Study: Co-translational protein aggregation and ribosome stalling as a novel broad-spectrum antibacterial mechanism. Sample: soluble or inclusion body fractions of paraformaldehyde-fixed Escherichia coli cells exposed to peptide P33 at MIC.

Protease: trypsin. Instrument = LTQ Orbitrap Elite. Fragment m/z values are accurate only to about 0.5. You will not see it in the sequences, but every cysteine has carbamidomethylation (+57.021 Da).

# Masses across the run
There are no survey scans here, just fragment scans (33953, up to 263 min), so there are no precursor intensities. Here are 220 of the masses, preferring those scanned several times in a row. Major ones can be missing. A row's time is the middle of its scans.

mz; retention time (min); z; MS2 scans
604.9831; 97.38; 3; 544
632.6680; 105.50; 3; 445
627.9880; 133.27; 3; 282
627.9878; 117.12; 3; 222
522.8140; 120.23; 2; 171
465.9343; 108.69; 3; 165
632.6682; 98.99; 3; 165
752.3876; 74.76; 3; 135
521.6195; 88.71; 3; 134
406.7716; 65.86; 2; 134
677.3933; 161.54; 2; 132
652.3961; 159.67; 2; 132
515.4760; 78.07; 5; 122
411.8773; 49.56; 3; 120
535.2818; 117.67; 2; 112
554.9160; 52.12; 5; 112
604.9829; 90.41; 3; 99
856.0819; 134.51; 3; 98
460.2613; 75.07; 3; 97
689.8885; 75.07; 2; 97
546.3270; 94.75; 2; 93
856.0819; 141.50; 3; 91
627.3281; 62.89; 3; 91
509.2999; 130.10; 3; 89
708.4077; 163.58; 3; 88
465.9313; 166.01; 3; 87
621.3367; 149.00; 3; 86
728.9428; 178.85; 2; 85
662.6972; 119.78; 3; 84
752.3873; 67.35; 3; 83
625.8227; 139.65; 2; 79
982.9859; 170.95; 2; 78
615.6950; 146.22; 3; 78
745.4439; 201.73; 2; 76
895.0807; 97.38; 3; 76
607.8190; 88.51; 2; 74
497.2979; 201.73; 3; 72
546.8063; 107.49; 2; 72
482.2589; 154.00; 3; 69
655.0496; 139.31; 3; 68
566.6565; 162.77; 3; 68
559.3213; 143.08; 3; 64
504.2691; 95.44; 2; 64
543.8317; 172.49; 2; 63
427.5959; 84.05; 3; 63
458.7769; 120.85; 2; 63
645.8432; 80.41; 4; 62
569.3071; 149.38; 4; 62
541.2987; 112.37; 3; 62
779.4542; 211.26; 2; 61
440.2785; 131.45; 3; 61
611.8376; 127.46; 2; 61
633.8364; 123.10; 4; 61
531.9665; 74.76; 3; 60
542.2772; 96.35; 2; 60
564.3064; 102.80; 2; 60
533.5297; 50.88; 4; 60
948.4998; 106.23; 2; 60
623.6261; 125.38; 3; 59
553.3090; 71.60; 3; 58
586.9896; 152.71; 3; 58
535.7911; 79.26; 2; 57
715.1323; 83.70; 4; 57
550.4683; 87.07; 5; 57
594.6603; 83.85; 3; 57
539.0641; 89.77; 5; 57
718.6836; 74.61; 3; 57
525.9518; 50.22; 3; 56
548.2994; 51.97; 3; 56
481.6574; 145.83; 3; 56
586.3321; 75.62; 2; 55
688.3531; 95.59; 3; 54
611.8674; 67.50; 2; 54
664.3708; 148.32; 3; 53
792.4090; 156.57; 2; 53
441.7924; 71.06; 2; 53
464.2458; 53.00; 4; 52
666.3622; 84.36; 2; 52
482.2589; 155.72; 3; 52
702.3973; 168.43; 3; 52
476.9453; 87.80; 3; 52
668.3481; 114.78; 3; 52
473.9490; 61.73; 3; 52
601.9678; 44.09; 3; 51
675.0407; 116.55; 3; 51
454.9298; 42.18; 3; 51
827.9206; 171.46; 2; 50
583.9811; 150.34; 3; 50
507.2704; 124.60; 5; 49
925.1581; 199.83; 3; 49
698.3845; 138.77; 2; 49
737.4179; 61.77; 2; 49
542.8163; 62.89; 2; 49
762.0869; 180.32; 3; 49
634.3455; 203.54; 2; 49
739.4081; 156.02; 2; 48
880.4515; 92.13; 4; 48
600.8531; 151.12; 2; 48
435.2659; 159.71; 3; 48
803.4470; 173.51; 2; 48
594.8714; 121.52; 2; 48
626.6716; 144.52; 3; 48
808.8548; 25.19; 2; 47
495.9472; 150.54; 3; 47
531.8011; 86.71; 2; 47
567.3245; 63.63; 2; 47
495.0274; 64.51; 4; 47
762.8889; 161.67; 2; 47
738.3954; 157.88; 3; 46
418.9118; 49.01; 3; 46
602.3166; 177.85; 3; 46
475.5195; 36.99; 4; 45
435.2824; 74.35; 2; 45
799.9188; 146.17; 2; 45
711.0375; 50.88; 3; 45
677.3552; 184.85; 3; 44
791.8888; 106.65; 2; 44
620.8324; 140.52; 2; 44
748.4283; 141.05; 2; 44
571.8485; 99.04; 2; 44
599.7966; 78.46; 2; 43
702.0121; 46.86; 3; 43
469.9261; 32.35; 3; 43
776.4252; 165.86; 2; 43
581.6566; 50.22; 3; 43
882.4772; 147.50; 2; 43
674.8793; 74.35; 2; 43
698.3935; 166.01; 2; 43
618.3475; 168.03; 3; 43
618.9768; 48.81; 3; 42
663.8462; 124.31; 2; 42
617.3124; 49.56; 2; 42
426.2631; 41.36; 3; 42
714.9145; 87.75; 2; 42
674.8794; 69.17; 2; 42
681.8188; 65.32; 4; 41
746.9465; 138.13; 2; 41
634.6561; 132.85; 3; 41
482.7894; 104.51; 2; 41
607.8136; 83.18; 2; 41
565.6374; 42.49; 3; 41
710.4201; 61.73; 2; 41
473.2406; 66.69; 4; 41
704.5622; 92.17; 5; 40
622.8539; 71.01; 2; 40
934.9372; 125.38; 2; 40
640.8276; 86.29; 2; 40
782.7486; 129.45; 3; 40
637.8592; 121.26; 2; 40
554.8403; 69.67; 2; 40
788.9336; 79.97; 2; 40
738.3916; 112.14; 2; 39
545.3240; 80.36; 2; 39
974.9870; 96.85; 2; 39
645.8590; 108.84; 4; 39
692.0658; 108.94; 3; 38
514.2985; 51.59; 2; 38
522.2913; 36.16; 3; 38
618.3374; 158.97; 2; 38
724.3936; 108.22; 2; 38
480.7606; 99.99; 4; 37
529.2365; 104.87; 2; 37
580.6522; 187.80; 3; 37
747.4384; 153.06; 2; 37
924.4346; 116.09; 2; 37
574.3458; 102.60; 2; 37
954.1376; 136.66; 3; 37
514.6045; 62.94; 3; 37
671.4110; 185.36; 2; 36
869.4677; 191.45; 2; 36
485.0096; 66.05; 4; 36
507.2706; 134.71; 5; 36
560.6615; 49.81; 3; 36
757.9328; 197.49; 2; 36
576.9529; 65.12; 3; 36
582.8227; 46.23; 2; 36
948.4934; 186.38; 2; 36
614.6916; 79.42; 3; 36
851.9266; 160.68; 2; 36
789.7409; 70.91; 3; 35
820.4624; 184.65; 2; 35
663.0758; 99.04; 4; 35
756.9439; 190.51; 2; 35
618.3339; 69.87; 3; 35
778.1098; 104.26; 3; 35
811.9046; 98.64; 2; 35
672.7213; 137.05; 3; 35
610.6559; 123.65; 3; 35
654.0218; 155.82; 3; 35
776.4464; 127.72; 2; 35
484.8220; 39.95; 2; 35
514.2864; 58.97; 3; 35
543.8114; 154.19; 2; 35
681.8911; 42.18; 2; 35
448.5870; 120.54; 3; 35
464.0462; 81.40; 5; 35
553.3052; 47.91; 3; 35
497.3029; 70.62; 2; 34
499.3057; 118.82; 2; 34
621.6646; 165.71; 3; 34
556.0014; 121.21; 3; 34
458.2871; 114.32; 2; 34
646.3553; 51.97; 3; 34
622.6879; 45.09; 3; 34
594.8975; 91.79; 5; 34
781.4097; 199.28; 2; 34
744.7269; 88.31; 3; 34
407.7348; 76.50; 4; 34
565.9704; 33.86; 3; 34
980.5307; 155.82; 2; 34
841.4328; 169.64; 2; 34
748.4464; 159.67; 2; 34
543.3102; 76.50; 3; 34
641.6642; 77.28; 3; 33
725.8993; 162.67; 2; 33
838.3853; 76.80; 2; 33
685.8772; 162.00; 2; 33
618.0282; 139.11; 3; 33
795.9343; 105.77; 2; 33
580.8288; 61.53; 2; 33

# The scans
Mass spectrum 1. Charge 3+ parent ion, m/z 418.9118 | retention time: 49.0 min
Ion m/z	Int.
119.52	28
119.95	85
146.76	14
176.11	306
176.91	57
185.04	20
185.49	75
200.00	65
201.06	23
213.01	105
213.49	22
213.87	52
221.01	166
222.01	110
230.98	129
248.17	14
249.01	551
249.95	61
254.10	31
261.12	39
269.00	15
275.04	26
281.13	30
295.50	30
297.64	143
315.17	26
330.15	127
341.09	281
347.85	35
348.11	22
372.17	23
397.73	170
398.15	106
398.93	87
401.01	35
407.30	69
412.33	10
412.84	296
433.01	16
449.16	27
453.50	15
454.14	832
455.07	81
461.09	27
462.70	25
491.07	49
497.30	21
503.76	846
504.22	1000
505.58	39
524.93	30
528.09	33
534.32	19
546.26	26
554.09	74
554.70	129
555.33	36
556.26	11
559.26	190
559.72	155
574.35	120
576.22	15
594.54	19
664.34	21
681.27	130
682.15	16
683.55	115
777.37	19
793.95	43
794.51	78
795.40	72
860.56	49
Candidate sequences:
1) FTVLISPHVNK (confidence 99%)
From: Small ribosomal subunit protein uS10 (rpsJ, P0A7R7)
Peak assignments: y2 +NK at 261.12, y4 +HV at 497.30, y5++ +P at 297.64, y6 +S at 681.27, y6++ at 341.09, y7 +I at 794.51, y7++ at 397.73, y8++ +L at 454.14, y9++ +V at 504.22, b2 +FT at 249.01, b3 +V at 348.11, b4 +L at 461.09, b5 +I at 574.35, b3-H2O at 330.15, a2 at 221.01, b10++ or y10++ at 554.70, precursor-H2O+++ at 412.84, imm. F at 119.95, y6 isotope at 682.15

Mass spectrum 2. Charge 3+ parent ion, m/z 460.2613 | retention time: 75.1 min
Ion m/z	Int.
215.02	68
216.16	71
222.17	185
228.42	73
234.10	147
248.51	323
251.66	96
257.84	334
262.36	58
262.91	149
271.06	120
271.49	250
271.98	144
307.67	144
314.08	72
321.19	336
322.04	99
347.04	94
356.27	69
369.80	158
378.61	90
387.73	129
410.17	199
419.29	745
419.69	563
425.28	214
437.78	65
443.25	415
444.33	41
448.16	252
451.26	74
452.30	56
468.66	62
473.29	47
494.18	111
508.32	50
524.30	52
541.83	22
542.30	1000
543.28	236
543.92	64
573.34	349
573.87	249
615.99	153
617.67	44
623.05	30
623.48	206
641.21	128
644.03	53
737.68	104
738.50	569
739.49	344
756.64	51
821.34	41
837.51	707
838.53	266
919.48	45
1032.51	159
Candidate sequences:
1) RAQSVVDYLISK (confidence 99%)
From: Outer membrane protein A (ompA, P0A911)
Peak assignments: y2 +SK at 234.10, y3 +I at 347.04, y5 +YL at 623.48, y6 +D at 738.50, y7 +V at 837.51, y7++ at 419.29, y8++ +V at 468.66, b3 +RAQ at 356.27, b4 +S at 443.25, b4++ at 222.17, b5 +V at 542.30, b5++ at 271.98, b6 +V at 641.21, b6++ at 321.19, b7++ +D at 378.61, b8 +Y at 919.48, b9 +L at 1032.51, b10++ +I at 573.34, y2-H2O at 216.16, b4-H2O at 425.28, b5-H2O at 524.30, b8-H2O++ at 451.26, y6++ or b7-H2O++ at 369.80, b4 isotope at 444.33, b5 isotope at 543.28, y6 isotope at 739.49, y7 isotope at 838.53

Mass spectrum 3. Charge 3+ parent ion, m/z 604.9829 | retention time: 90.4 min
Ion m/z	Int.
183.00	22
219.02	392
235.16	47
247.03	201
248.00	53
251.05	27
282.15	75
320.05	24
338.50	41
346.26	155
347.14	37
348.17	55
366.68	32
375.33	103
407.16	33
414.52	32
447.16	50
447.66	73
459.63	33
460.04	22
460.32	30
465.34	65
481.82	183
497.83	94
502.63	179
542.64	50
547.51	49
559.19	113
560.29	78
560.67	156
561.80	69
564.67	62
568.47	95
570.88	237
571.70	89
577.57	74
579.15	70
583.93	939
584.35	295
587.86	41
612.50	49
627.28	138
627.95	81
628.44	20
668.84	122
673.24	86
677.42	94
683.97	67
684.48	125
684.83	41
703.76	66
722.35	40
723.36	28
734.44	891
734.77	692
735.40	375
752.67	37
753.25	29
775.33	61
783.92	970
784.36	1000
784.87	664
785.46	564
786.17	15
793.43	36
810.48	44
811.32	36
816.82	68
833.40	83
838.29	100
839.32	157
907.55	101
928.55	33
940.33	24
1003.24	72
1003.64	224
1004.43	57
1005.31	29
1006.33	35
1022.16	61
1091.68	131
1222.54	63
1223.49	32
Candidate sequences:
1) M[Oxidation]VVTLIHPIAM[Oxidation]DDGLR (confidence 99%)
From: Elongation factor Tu (tufA, P0A6N3)
Peak assignments: y4 at 460.32, y6 +M[Oxidation]D at 722.35, y7 +A at 793.43, y9 +PI at 1003.64, y9++ at 502.63, y10++ +H at 570.88, y11++ +I at 627.28, y12++ +L at 683.97, y13++ +T at 734.44, y14++ +V at 784.36, y15++ +V at 833.40, b2 +M[Oxidation]V at 247.03, b3 +V at 346.26, b4 +T at 447.16, b6 +LI at 673.24, b7 +H at 810.48, b8 +P at 907.55, b10 +IA at 1091.68, b12++ +M[Oxidation]D at 677.42, a2 at 219.02

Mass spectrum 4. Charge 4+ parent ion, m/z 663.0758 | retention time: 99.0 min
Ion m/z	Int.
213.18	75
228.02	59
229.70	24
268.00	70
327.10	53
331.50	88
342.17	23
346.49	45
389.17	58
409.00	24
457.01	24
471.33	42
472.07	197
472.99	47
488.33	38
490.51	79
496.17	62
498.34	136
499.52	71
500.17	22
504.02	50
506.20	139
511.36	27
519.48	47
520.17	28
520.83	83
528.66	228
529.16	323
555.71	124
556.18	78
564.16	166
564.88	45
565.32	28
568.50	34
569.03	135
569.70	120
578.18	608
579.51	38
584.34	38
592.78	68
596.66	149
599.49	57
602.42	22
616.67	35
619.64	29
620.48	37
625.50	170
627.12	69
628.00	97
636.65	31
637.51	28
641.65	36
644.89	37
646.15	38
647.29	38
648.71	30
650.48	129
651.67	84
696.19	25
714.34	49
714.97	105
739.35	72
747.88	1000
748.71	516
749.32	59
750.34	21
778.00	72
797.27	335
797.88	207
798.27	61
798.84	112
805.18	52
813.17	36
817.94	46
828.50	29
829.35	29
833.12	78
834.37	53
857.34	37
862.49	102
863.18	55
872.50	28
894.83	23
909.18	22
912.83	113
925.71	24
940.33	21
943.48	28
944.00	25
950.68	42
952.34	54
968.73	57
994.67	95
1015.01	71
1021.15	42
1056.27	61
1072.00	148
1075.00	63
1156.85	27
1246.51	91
Candidate sequences:
1) ARNEQDGGDLVYFQGHISPGVYAR (confidence 99%)
From: Pyruvate dehydrogenase E1 component (aceE, P0AFG9)
Peak assignments: y7 at 749.32, y8 +I at 862.49, y13++ at 747.88, b3 +ARN at 342.17, b4 +E at 471.33, b6 +QD at 714.34, b8 +GG at 828.50, b9 +D at 943.48, b9++ at 472.07, b11++ +LV at 578.18, b16+++ at 596.66, b18++ +IS at 994.67, b20++ +PG at 1072.00, b20+++ at 714.97, b10++ or y10++ at 528.66, b14++ or y14++ at 797.27, y7 isotope at 750.34

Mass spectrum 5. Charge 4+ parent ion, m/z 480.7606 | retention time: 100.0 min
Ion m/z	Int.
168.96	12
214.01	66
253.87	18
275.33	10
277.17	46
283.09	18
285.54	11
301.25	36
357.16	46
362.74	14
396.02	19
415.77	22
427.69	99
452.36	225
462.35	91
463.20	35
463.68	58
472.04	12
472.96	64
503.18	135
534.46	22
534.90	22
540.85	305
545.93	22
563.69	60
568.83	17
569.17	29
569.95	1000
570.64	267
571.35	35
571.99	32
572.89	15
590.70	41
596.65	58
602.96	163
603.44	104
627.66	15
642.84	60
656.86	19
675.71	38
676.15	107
Candidate sequences:
1) GGVSLRPGDGVIHSWLNR (confidence 99%)
From: Aconitate hydratase B (acnB, P36683)
Peak assignments: y12++ at 676.15, y13+++ +R at 503.18, y14+++ +L at 540.85, y15+++ +S at 569.95, y16+++ +V at 602.96, b3 +GGV at 214.01, b4 +S at 301.25, y4-NH3 at 571.35, b6 or y4-H2O at 570.64

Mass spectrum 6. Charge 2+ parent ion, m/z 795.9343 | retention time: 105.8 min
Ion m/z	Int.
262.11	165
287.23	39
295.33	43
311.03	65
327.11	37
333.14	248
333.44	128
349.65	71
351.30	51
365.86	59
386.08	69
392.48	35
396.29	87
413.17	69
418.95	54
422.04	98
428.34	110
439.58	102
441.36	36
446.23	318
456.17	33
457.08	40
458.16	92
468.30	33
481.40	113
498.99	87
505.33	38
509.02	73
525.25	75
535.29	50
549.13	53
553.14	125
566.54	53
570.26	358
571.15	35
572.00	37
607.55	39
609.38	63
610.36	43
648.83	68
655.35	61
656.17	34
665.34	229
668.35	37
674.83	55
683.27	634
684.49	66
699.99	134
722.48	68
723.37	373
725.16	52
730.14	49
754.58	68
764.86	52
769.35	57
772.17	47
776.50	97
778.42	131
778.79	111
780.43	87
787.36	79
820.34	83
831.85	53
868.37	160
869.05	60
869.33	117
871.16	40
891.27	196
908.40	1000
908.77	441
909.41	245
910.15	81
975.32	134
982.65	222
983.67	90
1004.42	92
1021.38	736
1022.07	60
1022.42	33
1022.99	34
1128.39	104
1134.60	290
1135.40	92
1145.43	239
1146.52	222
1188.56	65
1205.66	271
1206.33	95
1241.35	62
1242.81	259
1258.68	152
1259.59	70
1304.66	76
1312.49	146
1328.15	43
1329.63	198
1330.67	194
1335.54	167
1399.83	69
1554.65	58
Candidate sequences:
1) ASQVAILNANYIASR (confidence 99%)
From: Glycine dehydrogenase (decarboxylating) (gcvP, P33195)
Peak assignments: y2 +SR at 262.11, y3 +A at 333.14, y4 +I at 446.23, y5 +Y at 609.38, y6 +N at 723.37, y8 +NA at 908.40, y9 +L at 1021.38, y10 +I at 1134.60, y11 +A at 1205.66, y12 +V at 1304.66, b3 +ASQ at 287.23, b4 +V at 386.08, b5 +A at 457.08, b6 +I at 570.26, b7 +L at 683.27, b9 +NA at 868.37, b11 +NY at 1145.43, b12 +I at 1258.68, b13 +A at 1329.63, y9-NH3 at 1004.42, y11-NH3 at 1188.56, b6-NH3 at 553.14, b7-H2O at 665.34, b8-NH3 at 780.43, a7 at 655.35, b6 isotope at 571.15, y10 isotope at 1135.40, b12 isotope at 1259.59, b13 isotope at 1330.67

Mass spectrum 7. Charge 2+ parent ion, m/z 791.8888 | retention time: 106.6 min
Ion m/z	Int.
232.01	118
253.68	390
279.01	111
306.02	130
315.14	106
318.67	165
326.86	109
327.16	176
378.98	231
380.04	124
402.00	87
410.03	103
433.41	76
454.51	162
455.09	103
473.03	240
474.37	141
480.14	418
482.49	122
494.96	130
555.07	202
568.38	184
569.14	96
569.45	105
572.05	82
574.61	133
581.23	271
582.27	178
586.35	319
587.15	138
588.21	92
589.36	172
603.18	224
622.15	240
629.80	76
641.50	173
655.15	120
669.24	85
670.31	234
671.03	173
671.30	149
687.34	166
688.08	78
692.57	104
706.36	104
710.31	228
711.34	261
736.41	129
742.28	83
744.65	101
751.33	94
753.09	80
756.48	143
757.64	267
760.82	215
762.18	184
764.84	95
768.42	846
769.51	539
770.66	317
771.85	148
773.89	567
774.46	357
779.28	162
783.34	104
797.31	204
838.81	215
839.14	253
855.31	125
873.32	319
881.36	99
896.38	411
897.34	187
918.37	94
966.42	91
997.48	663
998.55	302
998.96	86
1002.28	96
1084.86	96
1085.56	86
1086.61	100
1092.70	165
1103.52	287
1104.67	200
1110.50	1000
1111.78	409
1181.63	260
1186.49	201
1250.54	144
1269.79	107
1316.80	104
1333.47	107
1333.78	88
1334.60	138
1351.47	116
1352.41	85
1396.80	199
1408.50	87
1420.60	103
Candidate sequences:
1) DAQSALTVSETTFGR (confidence 99%)
From: Large ribosomal subunit protein uL4 (rplD, P60725)
Peak assignments: y2 +GR at 232.01, y4 +TF at 480.14, y5 +T at 581.23, y6 +E at 710.31, y7 +S at 797.31, y8 +V at 896.38, y9 +T at 997.48, y10 +L at 1110.50, y11 +A at 1181.63, b3 +DAQ at 315.14, b4 +S at 402.00, b5 +A at 473.03, b6 +L at 586.35, b7 +T at 687.34, b9 +VS at 873.32, b11 +ET at 1103.52, b14 +TFG at 1408.50, y7-H2O at 779.28, y12-H2O at 1250.54, b5-H2O at 455.09, b7-H2O at 669.24, b8-H2O at 768.42, b9-H2O at 855.31, b12-H2O at 1186.49, b13-H2O at 1333.47, b13-NH3 at 1334.60, b8-H2O isotope at 769.51, y8 isotope at 897.34, y9 isotope at 998.55, b11 isotope at 1104.67

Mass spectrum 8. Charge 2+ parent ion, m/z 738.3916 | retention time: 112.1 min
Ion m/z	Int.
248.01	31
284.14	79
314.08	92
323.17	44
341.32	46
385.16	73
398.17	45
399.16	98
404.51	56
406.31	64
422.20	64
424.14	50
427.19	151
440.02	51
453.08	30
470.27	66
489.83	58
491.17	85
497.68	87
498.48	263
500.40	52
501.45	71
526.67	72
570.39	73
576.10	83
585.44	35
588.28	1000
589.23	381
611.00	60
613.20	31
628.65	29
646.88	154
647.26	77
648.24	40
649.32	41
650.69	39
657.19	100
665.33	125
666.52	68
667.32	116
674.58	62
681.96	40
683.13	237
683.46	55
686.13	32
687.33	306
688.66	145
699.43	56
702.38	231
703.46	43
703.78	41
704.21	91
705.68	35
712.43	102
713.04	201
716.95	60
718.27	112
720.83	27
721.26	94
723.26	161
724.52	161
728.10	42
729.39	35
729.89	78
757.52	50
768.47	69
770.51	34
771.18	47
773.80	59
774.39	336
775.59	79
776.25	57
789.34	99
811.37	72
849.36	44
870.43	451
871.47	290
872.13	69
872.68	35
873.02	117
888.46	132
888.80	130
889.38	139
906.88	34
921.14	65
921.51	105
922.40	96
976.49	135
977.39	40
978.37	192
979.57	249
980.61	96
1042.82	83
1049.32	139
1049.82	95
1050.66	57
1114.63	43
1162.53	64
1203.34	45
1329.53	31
Candidate sequences:
1) IAELAGFSVPENTK (confidence 99%)
From: Bifunctional aldehyde-alcohol dehydrogenase AdhE (adhE, P0A9Q8)
Peak assignments: y4 at 491.17, y5 +P at 588.28, y6 +V at 687.33, y7 +S at 774.39, y8 +F at 921.51, y9 +G at 978.37, y11 +LA at 1162.53, b3 +IAE at 314.08, b4 +L at 427.19, b7 +AGF at 702.38, b8 +S at 789.34, b9 +V at 888.46, b11 +PE at 1114.63, b9-H2O at 870.43, a4 at 399.16, a5 at 470.27, precursor-H2O++ at 729.39, y5 isotope at 589.23, b7 isotope at 703.46, b9-H2O isotope at 871.47

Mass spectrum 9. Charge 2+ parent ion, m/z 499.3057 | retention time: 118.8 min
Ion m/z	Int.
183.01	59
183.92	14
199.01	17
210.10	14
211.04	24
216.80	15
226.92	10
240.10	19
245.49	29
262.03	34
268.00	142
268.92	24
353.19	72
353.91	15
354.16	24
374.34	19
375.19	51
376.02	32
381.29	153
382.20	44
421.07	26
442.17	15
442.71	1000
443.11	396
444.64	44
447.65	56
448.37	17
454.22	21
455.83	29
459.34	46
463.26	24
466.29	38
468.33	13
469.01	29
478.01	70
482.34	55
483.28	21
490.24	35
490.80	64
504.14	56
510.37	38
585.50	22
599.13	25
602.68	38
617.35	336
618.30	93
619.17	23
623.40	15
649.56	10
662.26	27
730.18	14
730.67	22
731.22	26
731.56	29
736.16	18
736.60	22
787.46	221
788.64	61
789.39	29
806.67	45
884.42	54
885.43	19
Candidate sequences:
1) LPGILELSR (confidence 99%)
From: Succinate dehydrogenase flavoprotein subunit (sdhA, P0AC43)
Peak assignments: y2 +SR at 262.03, y3 +L at 375.19, y4 +E at 504.14, y5 +L at 617.35, y7 +GI at 787.46, y8 +P at 884.42, y8++ at 442.71, b2 +LP at 211.04, b3 +G at 268.00, b4 +I at 381.29, b7 +LEL at 736.60, a2 at 183.01, b4 isotope at 382.20, y5 isotope at 618.30, y7 isotope at 788.64, y8 isotope at 885.43

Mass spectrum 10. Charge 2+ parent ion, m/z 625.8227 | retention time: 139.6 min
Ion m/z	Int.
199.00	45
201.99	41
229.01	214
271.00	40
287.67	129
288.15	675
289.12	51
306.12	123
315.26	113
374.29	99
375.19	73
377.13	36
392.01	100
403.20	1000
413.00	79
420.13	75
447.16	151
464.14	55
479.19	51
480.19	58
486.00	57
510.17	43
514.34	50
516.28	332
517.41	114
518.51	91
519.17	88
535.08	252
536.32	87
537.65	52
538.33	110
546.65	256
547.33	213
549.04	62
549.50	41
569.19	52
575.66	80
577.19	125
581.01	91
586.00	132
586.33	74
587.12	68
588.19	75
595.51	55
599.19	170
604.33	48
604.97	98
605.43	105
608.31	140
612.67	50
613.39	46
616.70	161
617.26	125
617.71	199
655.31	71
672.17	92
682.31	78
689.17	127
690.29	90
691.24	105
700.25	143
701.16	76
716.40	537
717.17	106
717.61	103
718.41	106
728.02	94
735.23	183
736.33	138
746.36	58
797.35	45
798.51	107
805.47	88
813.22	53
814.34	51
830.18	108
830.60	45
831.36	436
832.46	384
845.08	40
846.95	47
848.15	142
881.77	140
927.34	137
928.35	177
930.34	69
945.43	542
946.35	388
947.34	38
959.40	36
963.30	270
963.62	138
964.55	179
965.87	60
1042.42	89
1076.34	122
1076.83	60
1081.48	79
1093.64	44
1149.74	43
Candidate sequences:
1) TGFNDSLLDIR (confidence 99%)
From: D-tagatose-1,6-bisphosphate aldolase subunit GatZ (gatZ, P0C8J8)
Peak assignments: y2 +IR at 288.15, y3 +D at 403.20, y4 +L at 516.28, y5++ +L at 315.26, y6 +S at 716.40, y7 +D at 831.36, y8 +N at 945.43, b3 +TGF at 306.12, b4 +N at 420.13, b5 +D at 535.08, b7 +SL at 735.23, b9 +LD at 963.30, b10 +I at 1076.34, y2-NH3 at 271.00, y8-NH3 at 928.35, precursor-H2O++ at 616.70, y4 isotope at 517.41, y8 isotope at 946.35

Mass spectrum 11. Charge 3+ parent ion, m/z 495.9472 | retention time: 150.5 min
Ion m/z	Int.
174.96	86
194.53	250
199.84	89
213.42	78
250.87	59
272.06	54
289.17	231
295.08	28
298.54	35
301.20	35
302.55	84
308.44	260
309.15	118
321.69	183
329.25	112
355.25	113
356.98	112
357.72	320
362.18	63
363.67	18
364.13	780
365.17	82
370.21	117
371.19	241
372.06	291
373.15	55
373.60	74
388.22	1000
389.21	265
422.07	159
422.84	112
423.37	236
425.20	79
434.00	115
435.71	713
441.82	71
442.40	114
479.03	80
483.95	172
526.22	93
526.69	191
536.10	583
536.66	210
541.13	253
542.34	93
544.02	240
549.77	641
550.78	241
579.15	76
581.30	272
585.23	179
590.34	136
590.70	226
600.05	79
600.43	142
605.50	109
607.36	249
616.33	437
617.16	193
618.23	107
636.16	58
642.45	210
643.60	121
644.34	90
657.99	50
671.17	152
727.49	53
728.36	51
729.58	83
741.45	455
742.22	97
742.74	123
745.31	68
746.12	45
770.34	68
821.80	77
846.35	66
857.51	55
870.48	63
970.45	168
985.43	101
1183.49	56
Candidate sequences:
1) AKLESLVEDLVNR (confidence 99%)
From: Chaperone protein DnaK (dnaK, P0A6Z0)
Peak assignments: y2 +NR at 289.17, y3 +V at 388.22, y5 +DL at 616.33, y6 +E at 745.31, y11++ at 644.34, b4 at 442.40, b6 +SL at 642.45, b6++ at 321.69, b7 +V at 741.45, b8 +E at 870.48, b8++ at 435.71, b9 +D at 985.43, b10++ +L at 549.77, y2-NH3 at 272.06, y3-H2O at 370.21, b4-NH3 at 425.20, b7-H2O++ at 362.18, b11-H2O++ at 590.34, b7++ or y3-NH3 at 371.19, y3 isotope at 389.21, y5 isotope at 617.16

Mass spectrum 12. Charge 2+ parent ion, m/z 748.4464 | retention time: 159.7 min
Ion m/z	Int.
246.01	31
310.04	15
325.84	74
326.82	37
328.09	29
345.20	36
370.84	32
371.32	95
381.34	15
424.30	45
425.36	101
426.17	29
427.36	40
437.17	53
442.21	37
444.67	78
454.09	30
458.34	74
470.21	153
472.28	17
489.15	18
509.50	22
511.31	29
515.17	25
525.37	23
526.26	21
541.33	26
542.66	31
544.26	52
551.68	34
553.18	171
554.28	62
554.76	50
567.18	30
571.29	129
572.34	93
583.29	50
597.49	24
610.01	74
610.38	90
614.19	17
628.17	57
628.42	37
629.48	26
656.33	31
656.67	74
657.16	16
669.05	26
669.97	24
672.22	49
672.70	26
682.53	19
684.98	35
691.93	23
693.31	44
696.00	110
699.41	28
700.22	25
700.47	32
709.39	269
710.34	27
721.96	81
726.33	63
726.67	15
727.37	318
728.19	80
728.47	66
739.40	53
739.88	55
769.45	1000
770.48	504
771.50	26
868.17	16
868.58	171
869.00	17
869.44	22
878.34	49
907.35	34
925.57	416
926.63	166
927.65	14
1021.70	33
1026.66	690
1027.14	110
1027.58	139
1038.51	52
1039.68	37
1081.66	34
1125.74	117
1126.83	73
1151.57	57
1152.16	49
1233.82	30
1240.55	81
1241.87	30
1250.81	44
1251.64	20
Candidate sequences:
1) LAADVTGVPTLLVAR (confidence 99%)
From: Isocitrate lyase (aceA, P0A9G6)
Peak assignments: y3 +VAR at 345.20, y4 +L at 458.34, y7 +PTL at 769.45, y8 +V at 868.58, y9 +G at 925.57, y10 +T at 1026.66, y11 +V at 1125.74, y12 +D at 1240.55, y14++ +AA at 691.93, b4 at 371.32, b5 +V at 470.21, b7 +TG at 628.42, b8 +V at 727.37, b11 +PTL at 1038.51, b12 +L at 1151.57, b13 +V at 1250.81, b6-H2O at 553.18, b7-H2O at 610.38, b8-H2O at 709.39, a5 at 442.21, a8 at 699.41, b6 or y5 at 571.29, b6-H2O isotope at 554.28, b8-H2O isotope at 710.34, b8 isotope at 728.19, y7 isotope at 770.48, y9 isotope at 926.63, b11 isotope at 1039.68, y11 isotope at 1126.83, b13 isotope at 1251.64

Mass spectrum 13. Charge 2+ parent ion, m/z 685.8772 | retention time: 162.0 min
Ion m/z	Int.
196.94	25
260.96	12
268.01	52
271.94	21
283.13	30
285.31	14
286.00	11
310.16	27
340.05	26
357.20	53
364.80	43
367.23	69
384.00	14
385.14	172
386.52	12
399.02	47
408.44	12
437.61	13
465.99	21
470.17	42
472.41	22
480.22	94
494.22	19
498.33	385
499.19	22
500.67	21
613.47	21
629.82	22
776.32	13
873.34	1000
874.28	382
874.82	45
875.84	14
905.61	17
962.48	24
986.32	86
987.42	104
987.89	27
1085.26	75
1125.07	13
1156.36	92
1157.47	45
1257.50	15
Candidate sequences:
1) ITAVIPYFGYAR (confidence 99%)
From: Ribose-phosphate pyrophosphokinase (prs, P0A719)
Peak assignments: y4 at 465.99, y7 +PYF at 873.34, y8 +I at 986.32, y10 +AV at 1156.36, b4 at 385.14, b5 +I at 498.33, b9 at 962.48, b2-H2O at 196.94, b3-H2O at 268.01, b4-H2O at 367.23, b5-H2O at 480.22, a4 at 357.20, a5 at 470.17, b5 isotope at 499.19, y7 isotope at 874.28, y10 isotope at 1157.47

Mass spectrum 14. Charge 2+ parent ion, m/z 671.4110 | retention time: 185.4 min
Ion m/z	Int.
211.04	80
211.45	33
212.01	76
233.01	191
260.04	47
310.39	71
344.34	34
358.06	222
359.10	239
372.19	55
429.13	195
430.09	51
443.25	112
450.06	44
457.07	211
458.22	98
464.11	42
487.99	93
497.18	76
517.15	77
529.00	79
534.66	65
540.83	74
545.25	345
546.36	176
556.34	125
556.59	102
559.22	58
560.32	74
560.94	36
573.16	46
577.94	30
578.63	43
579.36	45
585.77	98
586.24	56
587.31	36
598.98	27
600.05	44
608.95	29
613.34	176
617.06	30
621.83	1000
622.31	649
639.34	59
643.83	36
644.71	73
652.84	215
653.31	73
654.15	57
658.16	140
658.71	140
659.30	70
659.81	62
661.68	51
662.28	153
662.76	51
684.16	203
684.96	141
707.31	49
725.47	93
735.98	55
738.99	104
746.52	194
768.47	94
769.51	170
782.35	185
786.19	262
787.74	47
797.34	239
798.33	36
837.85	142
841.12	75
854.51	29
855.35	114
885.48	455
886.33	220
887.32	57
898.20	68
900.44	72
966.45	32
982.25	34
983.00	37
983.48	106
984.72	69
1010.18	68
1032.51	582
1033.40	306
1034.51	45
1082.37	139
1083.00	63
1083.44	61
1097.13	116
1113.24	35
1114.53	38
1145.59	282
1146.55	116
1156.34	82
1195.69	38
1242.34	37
Candidate sequences:
1) VPLFVQIGEVIK (confidence 99%)
From: Elongation factor P (efp, P0A6N6)
Peak assignments: y2 +IK at 260.04, y3 +V at 359.10, y4 +E at 487.99, y5 +G at 545.25, y6 +I at 658.16, y7 +Q at 786.19, y8 +V at 885.48, y8++ at 443.25, y9 +F at 1032.51, y10 +L at 1145.59, y11++ +P at 621.83, b4 at 457.07, b5 +V at 556.34, b6 +Q at 684.16, b7 +I at 797.34, b8 +G at 854.51, b9 +E at 983.48, b10 +V at 1082.37, b11 +I at 1195.69, b9-NH3 at 966.45, a4 at 429.13, precursor-H2O++ at 662.28, b7 isotope at 798.33, y8 isotope at 886.33, y9 isotope at 1033.40, y10 isotope at 1146.55

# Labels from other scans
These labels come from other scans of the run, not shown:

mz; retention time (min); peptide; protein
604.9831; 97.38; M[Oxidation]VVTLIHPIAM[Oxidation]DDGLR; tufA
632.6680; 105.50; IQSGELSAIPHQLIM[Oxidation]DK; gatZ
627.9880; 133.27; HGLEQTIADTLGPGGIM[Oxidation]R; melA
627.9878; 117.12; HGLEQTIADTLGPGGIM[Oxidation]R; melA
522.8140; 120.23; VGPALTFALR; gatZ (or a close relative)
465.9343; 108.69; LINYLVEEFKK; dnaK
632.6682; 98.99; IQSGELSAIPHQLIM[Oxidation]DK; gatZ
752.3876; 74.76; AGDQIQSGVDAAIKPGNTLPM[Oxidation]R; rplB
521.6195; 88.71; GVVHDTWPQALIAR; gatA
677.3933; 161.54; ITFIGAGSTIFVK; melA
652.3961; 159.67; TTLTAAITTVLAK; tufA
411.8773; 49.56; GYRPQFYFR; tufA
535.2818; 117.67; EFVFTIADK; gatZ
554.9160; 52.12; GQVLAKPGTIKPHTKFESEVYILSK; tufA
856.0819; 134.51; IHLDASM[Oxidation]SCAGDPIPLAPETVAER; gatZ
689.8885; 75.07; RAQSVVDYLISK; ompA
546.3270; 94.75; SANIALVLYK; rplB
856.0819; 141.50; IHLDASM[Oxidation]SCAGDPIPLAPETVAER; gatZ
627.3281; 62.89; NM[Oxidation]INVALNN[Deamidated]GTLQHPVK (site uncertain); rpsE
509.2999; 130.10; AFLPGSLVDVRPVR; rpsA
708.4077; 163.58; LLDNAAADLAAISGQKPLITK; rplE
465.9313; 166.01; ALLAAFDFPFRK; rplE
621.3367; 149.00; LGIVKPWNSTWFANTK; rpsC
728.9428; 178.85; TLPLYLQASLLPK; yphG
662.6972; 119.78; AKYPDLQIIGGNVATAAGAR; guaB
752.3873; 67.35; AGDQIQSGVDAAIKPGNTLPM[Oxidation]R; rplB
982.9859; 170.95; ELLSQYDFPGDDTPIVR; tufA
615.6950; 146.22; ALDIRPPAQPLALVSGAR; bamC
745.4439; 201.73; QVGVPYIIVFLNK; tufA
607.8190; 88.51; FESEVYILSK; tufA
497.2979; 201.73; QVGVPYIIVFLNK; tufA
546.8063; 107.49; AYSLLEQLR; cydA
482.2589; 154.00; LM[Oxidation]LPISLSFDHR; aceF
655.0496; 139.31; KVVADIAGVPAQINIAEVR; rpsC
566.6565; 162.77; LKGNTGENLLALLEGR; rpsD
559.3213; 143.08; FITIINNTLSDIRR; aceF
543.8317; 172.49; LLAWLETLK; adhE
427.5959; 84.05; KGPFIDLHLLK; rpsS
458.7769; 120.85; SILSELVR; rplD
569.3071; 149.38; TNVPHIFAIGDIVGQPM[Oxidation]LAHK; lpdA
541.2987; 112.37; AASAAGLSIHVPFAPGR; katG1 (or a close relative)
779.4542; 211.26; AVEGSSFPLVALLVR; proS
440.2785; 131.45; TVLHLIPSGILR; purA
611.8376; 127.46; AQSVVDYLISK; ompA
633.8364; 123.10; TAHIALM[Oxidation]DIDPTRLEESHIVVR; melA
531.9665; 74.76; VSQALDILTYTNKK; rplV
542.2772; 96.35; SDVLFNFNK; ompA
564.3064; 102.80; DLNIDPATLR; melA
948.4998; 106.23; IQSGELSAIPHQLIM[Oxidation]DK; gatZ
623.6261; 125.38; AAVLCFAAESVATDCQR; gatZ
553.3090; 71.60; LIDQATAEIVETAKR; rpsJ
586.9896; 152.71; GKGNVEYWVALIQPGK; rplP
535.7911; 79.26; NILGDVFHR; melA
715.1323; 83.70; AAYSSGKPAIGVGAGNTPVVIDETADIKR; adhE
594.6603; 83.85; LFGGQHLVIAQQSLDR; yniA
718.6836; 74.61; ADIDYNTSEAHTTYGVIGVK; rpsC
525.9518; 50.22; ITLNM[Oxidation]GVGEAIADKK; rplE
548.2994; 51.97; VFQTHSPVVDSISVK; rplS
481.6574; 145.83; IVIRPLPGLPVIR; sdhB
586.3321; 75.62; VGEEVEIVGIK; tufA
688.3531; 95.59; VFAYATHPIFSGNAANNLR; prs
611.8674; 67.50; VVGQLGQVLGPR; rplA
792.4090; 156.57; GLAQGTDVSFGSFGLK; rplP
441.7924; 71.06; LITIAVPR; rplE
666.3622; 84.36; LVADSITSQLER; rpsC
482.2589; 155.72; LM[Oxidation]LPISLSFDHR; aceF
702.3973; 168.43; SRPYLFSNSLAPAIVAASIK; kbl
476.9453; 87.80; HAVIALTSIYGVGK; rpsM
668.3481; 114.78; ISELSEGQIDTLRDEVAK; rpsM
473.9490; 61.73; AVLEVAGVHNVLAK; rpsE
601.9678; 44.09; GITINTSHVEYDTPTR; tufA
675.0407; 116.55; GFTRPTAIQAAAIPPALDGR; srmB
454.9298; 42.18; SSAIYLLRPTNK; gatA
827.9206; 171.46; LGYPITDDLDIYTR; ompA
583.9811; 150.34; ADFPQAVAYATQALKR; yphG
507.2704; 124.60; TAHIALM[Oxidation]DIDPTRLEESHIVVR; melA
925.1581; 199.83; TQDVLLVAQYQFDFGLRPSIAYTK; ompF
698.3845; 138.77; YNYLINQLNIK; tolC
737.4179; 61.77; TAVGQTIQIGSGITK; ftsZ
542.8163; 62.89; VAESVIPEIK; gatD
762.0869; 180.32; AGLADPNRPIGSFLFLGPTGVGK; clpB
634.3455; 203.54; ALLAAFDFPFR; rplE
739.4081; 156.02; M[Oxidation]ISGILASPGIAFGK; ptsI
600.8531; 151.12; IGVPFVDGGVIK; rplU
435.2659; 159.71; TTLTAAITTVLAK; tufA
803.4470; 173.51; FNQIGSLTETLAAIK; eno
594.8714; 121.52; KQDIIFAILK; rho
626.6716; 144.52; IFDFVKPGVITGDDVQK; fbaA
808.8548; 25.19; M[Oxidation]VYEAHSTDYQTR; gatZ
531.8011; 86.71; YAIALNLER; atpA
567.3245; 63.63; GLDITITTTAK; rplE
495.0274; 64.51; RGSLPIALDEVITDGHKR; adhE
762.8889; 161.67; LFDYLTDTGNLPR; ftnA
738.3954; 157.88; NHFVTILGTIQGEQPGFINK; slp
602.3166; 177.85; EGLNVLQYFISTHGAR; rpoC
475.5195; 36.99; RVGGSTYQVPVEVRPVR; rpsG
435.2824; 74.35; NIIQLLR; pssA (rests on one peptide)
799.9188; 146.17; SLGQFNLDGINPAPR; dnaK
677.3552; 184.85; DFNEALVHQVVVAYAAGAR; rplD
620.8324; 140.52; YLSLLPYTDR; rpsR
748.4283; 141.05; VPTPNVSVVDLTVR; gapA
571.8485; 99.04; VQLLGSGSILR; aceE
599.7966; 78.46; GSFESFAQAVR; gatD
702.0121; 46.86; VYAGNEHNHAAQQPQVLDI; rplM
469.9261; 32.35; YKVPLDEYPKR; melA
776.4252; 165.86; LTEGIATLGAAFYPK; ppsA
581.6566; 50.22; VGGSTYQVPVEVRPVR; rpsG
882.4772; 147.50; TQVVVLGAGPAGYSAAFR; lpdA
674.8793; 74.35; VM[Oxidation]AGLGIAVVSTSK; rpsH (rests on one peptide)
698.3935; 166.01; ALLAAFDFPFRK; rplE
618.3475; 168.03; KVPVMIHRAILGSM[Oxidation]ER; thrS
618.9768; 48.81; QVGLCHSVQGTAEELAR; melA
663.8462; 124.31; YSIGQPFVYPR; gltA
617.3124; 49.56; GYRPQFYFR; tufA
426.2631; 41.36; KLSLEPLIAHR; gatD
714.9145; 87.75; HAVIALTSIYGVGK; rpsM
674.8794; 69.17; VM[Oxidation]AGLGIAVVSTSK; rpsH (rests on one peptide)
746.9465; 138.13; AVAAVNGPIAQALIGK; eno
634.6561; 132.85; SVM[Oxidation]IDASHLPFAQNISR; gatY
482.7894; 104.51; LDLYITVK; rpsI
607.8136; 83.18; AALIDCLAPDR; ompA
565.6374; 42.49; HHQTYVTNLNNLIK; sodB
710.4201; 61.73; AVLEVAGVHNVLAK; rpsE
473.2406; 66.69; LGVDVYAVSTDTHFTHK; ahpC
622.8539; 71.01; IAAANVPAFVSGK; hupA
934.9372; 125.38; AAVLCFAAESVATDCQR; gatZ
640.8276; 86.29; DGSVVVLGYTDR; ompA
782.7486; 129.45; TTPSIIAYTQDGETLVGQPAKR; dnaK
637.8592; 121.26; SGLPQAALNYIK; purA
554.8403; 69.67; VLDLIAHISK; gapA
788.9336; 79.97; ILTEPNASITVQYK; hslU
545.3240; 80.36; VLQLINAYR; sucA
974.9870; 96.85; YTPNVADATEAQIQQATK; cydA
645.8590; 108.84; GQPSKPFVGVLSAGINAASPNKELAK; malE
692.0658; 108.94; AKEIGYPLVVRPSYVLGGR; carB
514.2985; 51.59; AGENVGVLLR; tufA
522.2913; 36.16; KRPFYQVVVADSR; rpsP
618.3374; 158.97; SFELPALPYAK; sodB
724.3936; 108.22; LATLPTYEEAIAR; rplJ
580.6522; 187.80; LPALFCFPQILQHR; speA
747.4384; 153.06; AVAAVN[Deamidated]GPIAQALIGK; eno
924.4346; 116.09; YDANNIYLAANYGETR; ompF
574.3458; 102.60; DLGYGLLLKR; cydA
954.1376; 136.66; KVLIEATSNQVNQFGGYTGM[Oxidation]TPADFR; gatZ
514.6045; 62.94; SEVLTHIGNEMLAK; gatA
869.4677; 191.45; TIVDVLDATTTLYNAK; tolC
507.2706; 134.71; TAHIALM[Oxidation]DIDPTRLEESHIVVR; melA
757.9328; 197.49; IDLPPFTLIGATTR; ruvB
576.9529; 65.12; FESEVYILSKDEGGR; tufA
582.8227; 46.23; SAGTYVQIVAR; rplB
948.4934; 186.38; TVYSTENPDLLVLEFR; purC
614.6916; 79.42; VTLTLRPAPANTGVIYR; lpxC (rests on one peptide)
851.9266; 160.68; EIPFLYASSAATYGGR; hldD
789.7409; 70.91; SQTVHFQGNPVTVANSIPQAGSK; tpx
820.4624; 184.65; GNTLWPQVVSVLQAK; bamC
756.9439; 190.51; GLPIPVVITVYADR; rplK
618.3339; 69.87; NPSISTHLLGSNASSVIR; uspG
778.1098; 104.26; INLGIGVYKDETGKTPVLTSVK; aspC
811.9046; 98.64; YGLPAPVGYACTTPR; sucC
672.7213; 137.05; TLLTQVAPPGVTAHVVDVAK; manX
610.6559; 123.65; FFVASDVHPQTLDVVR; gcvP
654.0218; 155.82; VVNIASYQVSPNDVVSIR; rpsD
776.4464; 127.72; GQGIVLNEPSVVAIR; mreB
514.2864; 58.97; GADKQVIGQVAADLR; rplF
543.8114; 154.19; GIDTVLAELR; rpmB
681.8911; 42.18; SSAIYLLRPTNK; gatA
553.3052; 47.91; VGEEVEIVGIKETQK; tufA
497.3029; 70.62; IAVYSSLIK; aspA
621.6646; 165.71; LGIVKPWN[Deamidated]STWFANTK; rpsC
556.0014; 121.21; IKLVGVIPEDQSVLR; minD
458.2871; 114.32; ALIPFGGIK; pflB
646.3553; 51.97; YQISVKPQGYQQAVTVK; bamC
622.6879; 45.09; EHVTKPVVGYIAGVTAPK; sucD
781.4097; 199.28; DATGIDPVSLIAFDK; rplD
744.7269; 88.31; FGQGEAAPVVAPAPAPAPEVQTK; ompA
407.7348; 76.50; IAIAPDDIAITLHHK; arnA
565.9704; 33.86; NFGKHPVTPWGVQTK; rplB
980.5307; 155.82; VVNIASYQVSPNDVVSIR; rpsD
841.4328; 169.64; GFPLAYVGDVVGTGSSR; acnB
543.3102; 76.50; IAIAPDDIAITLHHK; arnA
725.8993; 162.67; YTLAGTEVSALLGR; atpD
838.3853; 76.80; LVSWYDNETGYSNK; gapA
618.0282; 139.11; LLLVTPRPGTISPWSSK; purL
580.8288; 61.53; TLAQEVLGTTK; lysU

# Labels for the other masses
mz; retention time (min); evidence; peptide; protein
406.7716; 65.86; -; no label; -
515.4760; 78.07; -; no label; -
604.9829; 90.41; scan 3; M[Oxidation]VVTLIHPIAM[Oxidation]DDGLR; tufA
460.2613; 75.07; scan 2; RAQSVVDYLISK; ompA
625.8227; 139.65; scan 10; TGFNDSLLDIR; gatZ
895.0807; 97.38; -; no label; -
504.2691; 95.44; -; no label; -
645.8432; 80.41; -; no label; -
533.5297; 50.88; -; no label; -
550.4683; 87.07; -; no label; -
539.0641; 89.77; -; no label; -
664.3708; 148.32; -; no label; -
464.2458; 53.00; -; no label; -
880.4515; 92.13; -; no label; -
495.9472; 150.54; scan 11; AKLESLVEDLVNR; dnaK
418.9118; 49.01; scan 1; FTVLISPHVNK; rpsJ
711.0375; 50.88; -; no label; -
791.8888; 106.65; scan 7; DAQSALTVSETTFGR; rplD
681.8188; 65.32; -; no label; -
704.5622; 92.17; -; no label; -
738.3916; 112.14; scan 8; IAELAGFSVPENTK; adhE
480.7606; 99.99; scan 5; GGVSLRPGDGVIHSWLNR; acnB
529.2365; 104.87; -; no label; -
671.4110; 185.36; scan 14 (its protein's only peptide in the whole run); VPLFVQIGEVIK; efp (rests on one peptide)
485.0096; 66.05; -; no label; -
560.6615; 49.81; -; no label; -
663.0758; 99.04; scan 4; ARNEQDGGDLVYFQGHISPGVYAR; aceE
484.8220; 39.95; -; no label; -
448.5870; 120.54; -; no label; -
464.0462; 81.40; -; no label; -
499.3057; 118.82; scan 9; LPGILELSR; sdhA
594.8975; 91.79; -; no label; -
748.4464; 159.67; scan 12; LAADVTGVPTLLVAR; aceA
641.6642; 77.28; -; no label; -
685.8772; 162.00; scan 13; ITAVIPYFGYAR; prs
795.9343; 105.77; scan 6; ASQVAILNANYIASR; gcvP

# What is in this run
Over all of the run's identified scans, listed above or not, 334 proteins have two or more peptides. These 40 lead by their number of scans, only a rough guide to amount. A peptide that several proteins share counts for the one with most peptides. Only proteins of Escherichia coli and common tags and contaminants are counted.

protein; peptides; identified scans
Elongation factor Tu (tufA, P0A6N3); 29; 53
Alpha-galactosidase (melA, P06720); 25; 51
D-tagatose-1,6-bisphosphate aldolase subunit GatZ (gatZ, P0C8J8); 19; 32
Dihydrolipoyl dehydrogenase (lpdA, P0A9P2); 14; 24
Elongation factor G (fusA, P0A6N0); 18; 23
Phosphate acetyltransferase (pta, P0A9M8); 15; 23
Pyruvate dehydrogenase E1 component (aceE, P0AFG9); 20; 22
Bifunctional aldehyde-alcohol dehydrogenase AdhE (adhE, P0A9Q8); 16; 22
Cell division protein FtsZ (ftsZ, P0A9A8); 16; 21
Small ribosomal subunit protein uS3 (rpsC, P0A7V5); 13; 21
Carbamoyl phosphate synthase large chain (carB, P63737); 19; 20
Outer membrane protein A (ompA, P0A911); 17; 20
ATP synthase subunit beta (atpD, P0ABB6); 14; 20
Large ribosomal subunit protein uL5 (rplE, P62401); 11; 19
DNA-directed RNA polymerase subunit beta' (rpoC, P0A8T8); 16; 18
Chaperone protein DnaK (dnaK, P0A6Z0); 15; 18
Formate acetyltransferase 1 (pflB, P09373); 15; 18
Large ribosomal subunit protein uL2 (rplB, P60424); 12; 18
Chaperonin GroEL (groEL, P0A6F7); 15; 17
Enolase (eno, P0A6Q1); 10; 17
Lysine--tRNA ligase, heat inducible (lysU, P0A8N6); 15; 16
Small ribosomal subunit protein bS1 (rpsA, P0AG69); 14; 16
Outer membrane protein assembly factor BamA (bamA, P0A942); 13; 16
Transcription termination factor Rho (rho, P0AG32); 11; 15
Aconitate hydratase B (acnB, P36683); 11; 15
Cytochrome bd-I ubiquinol oxidase subunit 1 (cydA, P0ABJ9); 11; 15
DNA-directed RNA polymerase subunit beta (rpoB, P0A8V4); 13; 14
ATP synthase subunit alpha (atpA, P0ABB2); 13; 14
Bifunctional polymyxin resistance protein ArnA (arnA, P77398); 11; 14
Galactitol 1-phosphate 5-dehydrogenase (gatD, P0A9S4); 10; 14
Small ribosomal subunit protein uS7 (rpsG, P66607); 10; 14
Outer membrane protein TolC (tolC, P02930); 10; 14
Aspartate ammonia-lyase (aspA, Q8XDS0); 11; 13
Small ribosomal subunit protein uS4 (rpsD, P0A7W0); 9; 13
Maltodextrin phosphorylase (malP, P00490); 9; 13
Succinate dehydrogenase flavoprotein subunit (sdhA, P0AC43); 11; 12
Translation initiation factor IF-2 (infB, P0A706); 11; 12
ADP-L-glycero-D-manno-heptose-6-epimerase (hldD, P67911); 11; 12
Phosphoribosylformylglycinamidine synthase (purL, Q8XA46); 10; 12
Uncharacterized protein YphG (yphG, P76585); 10; 12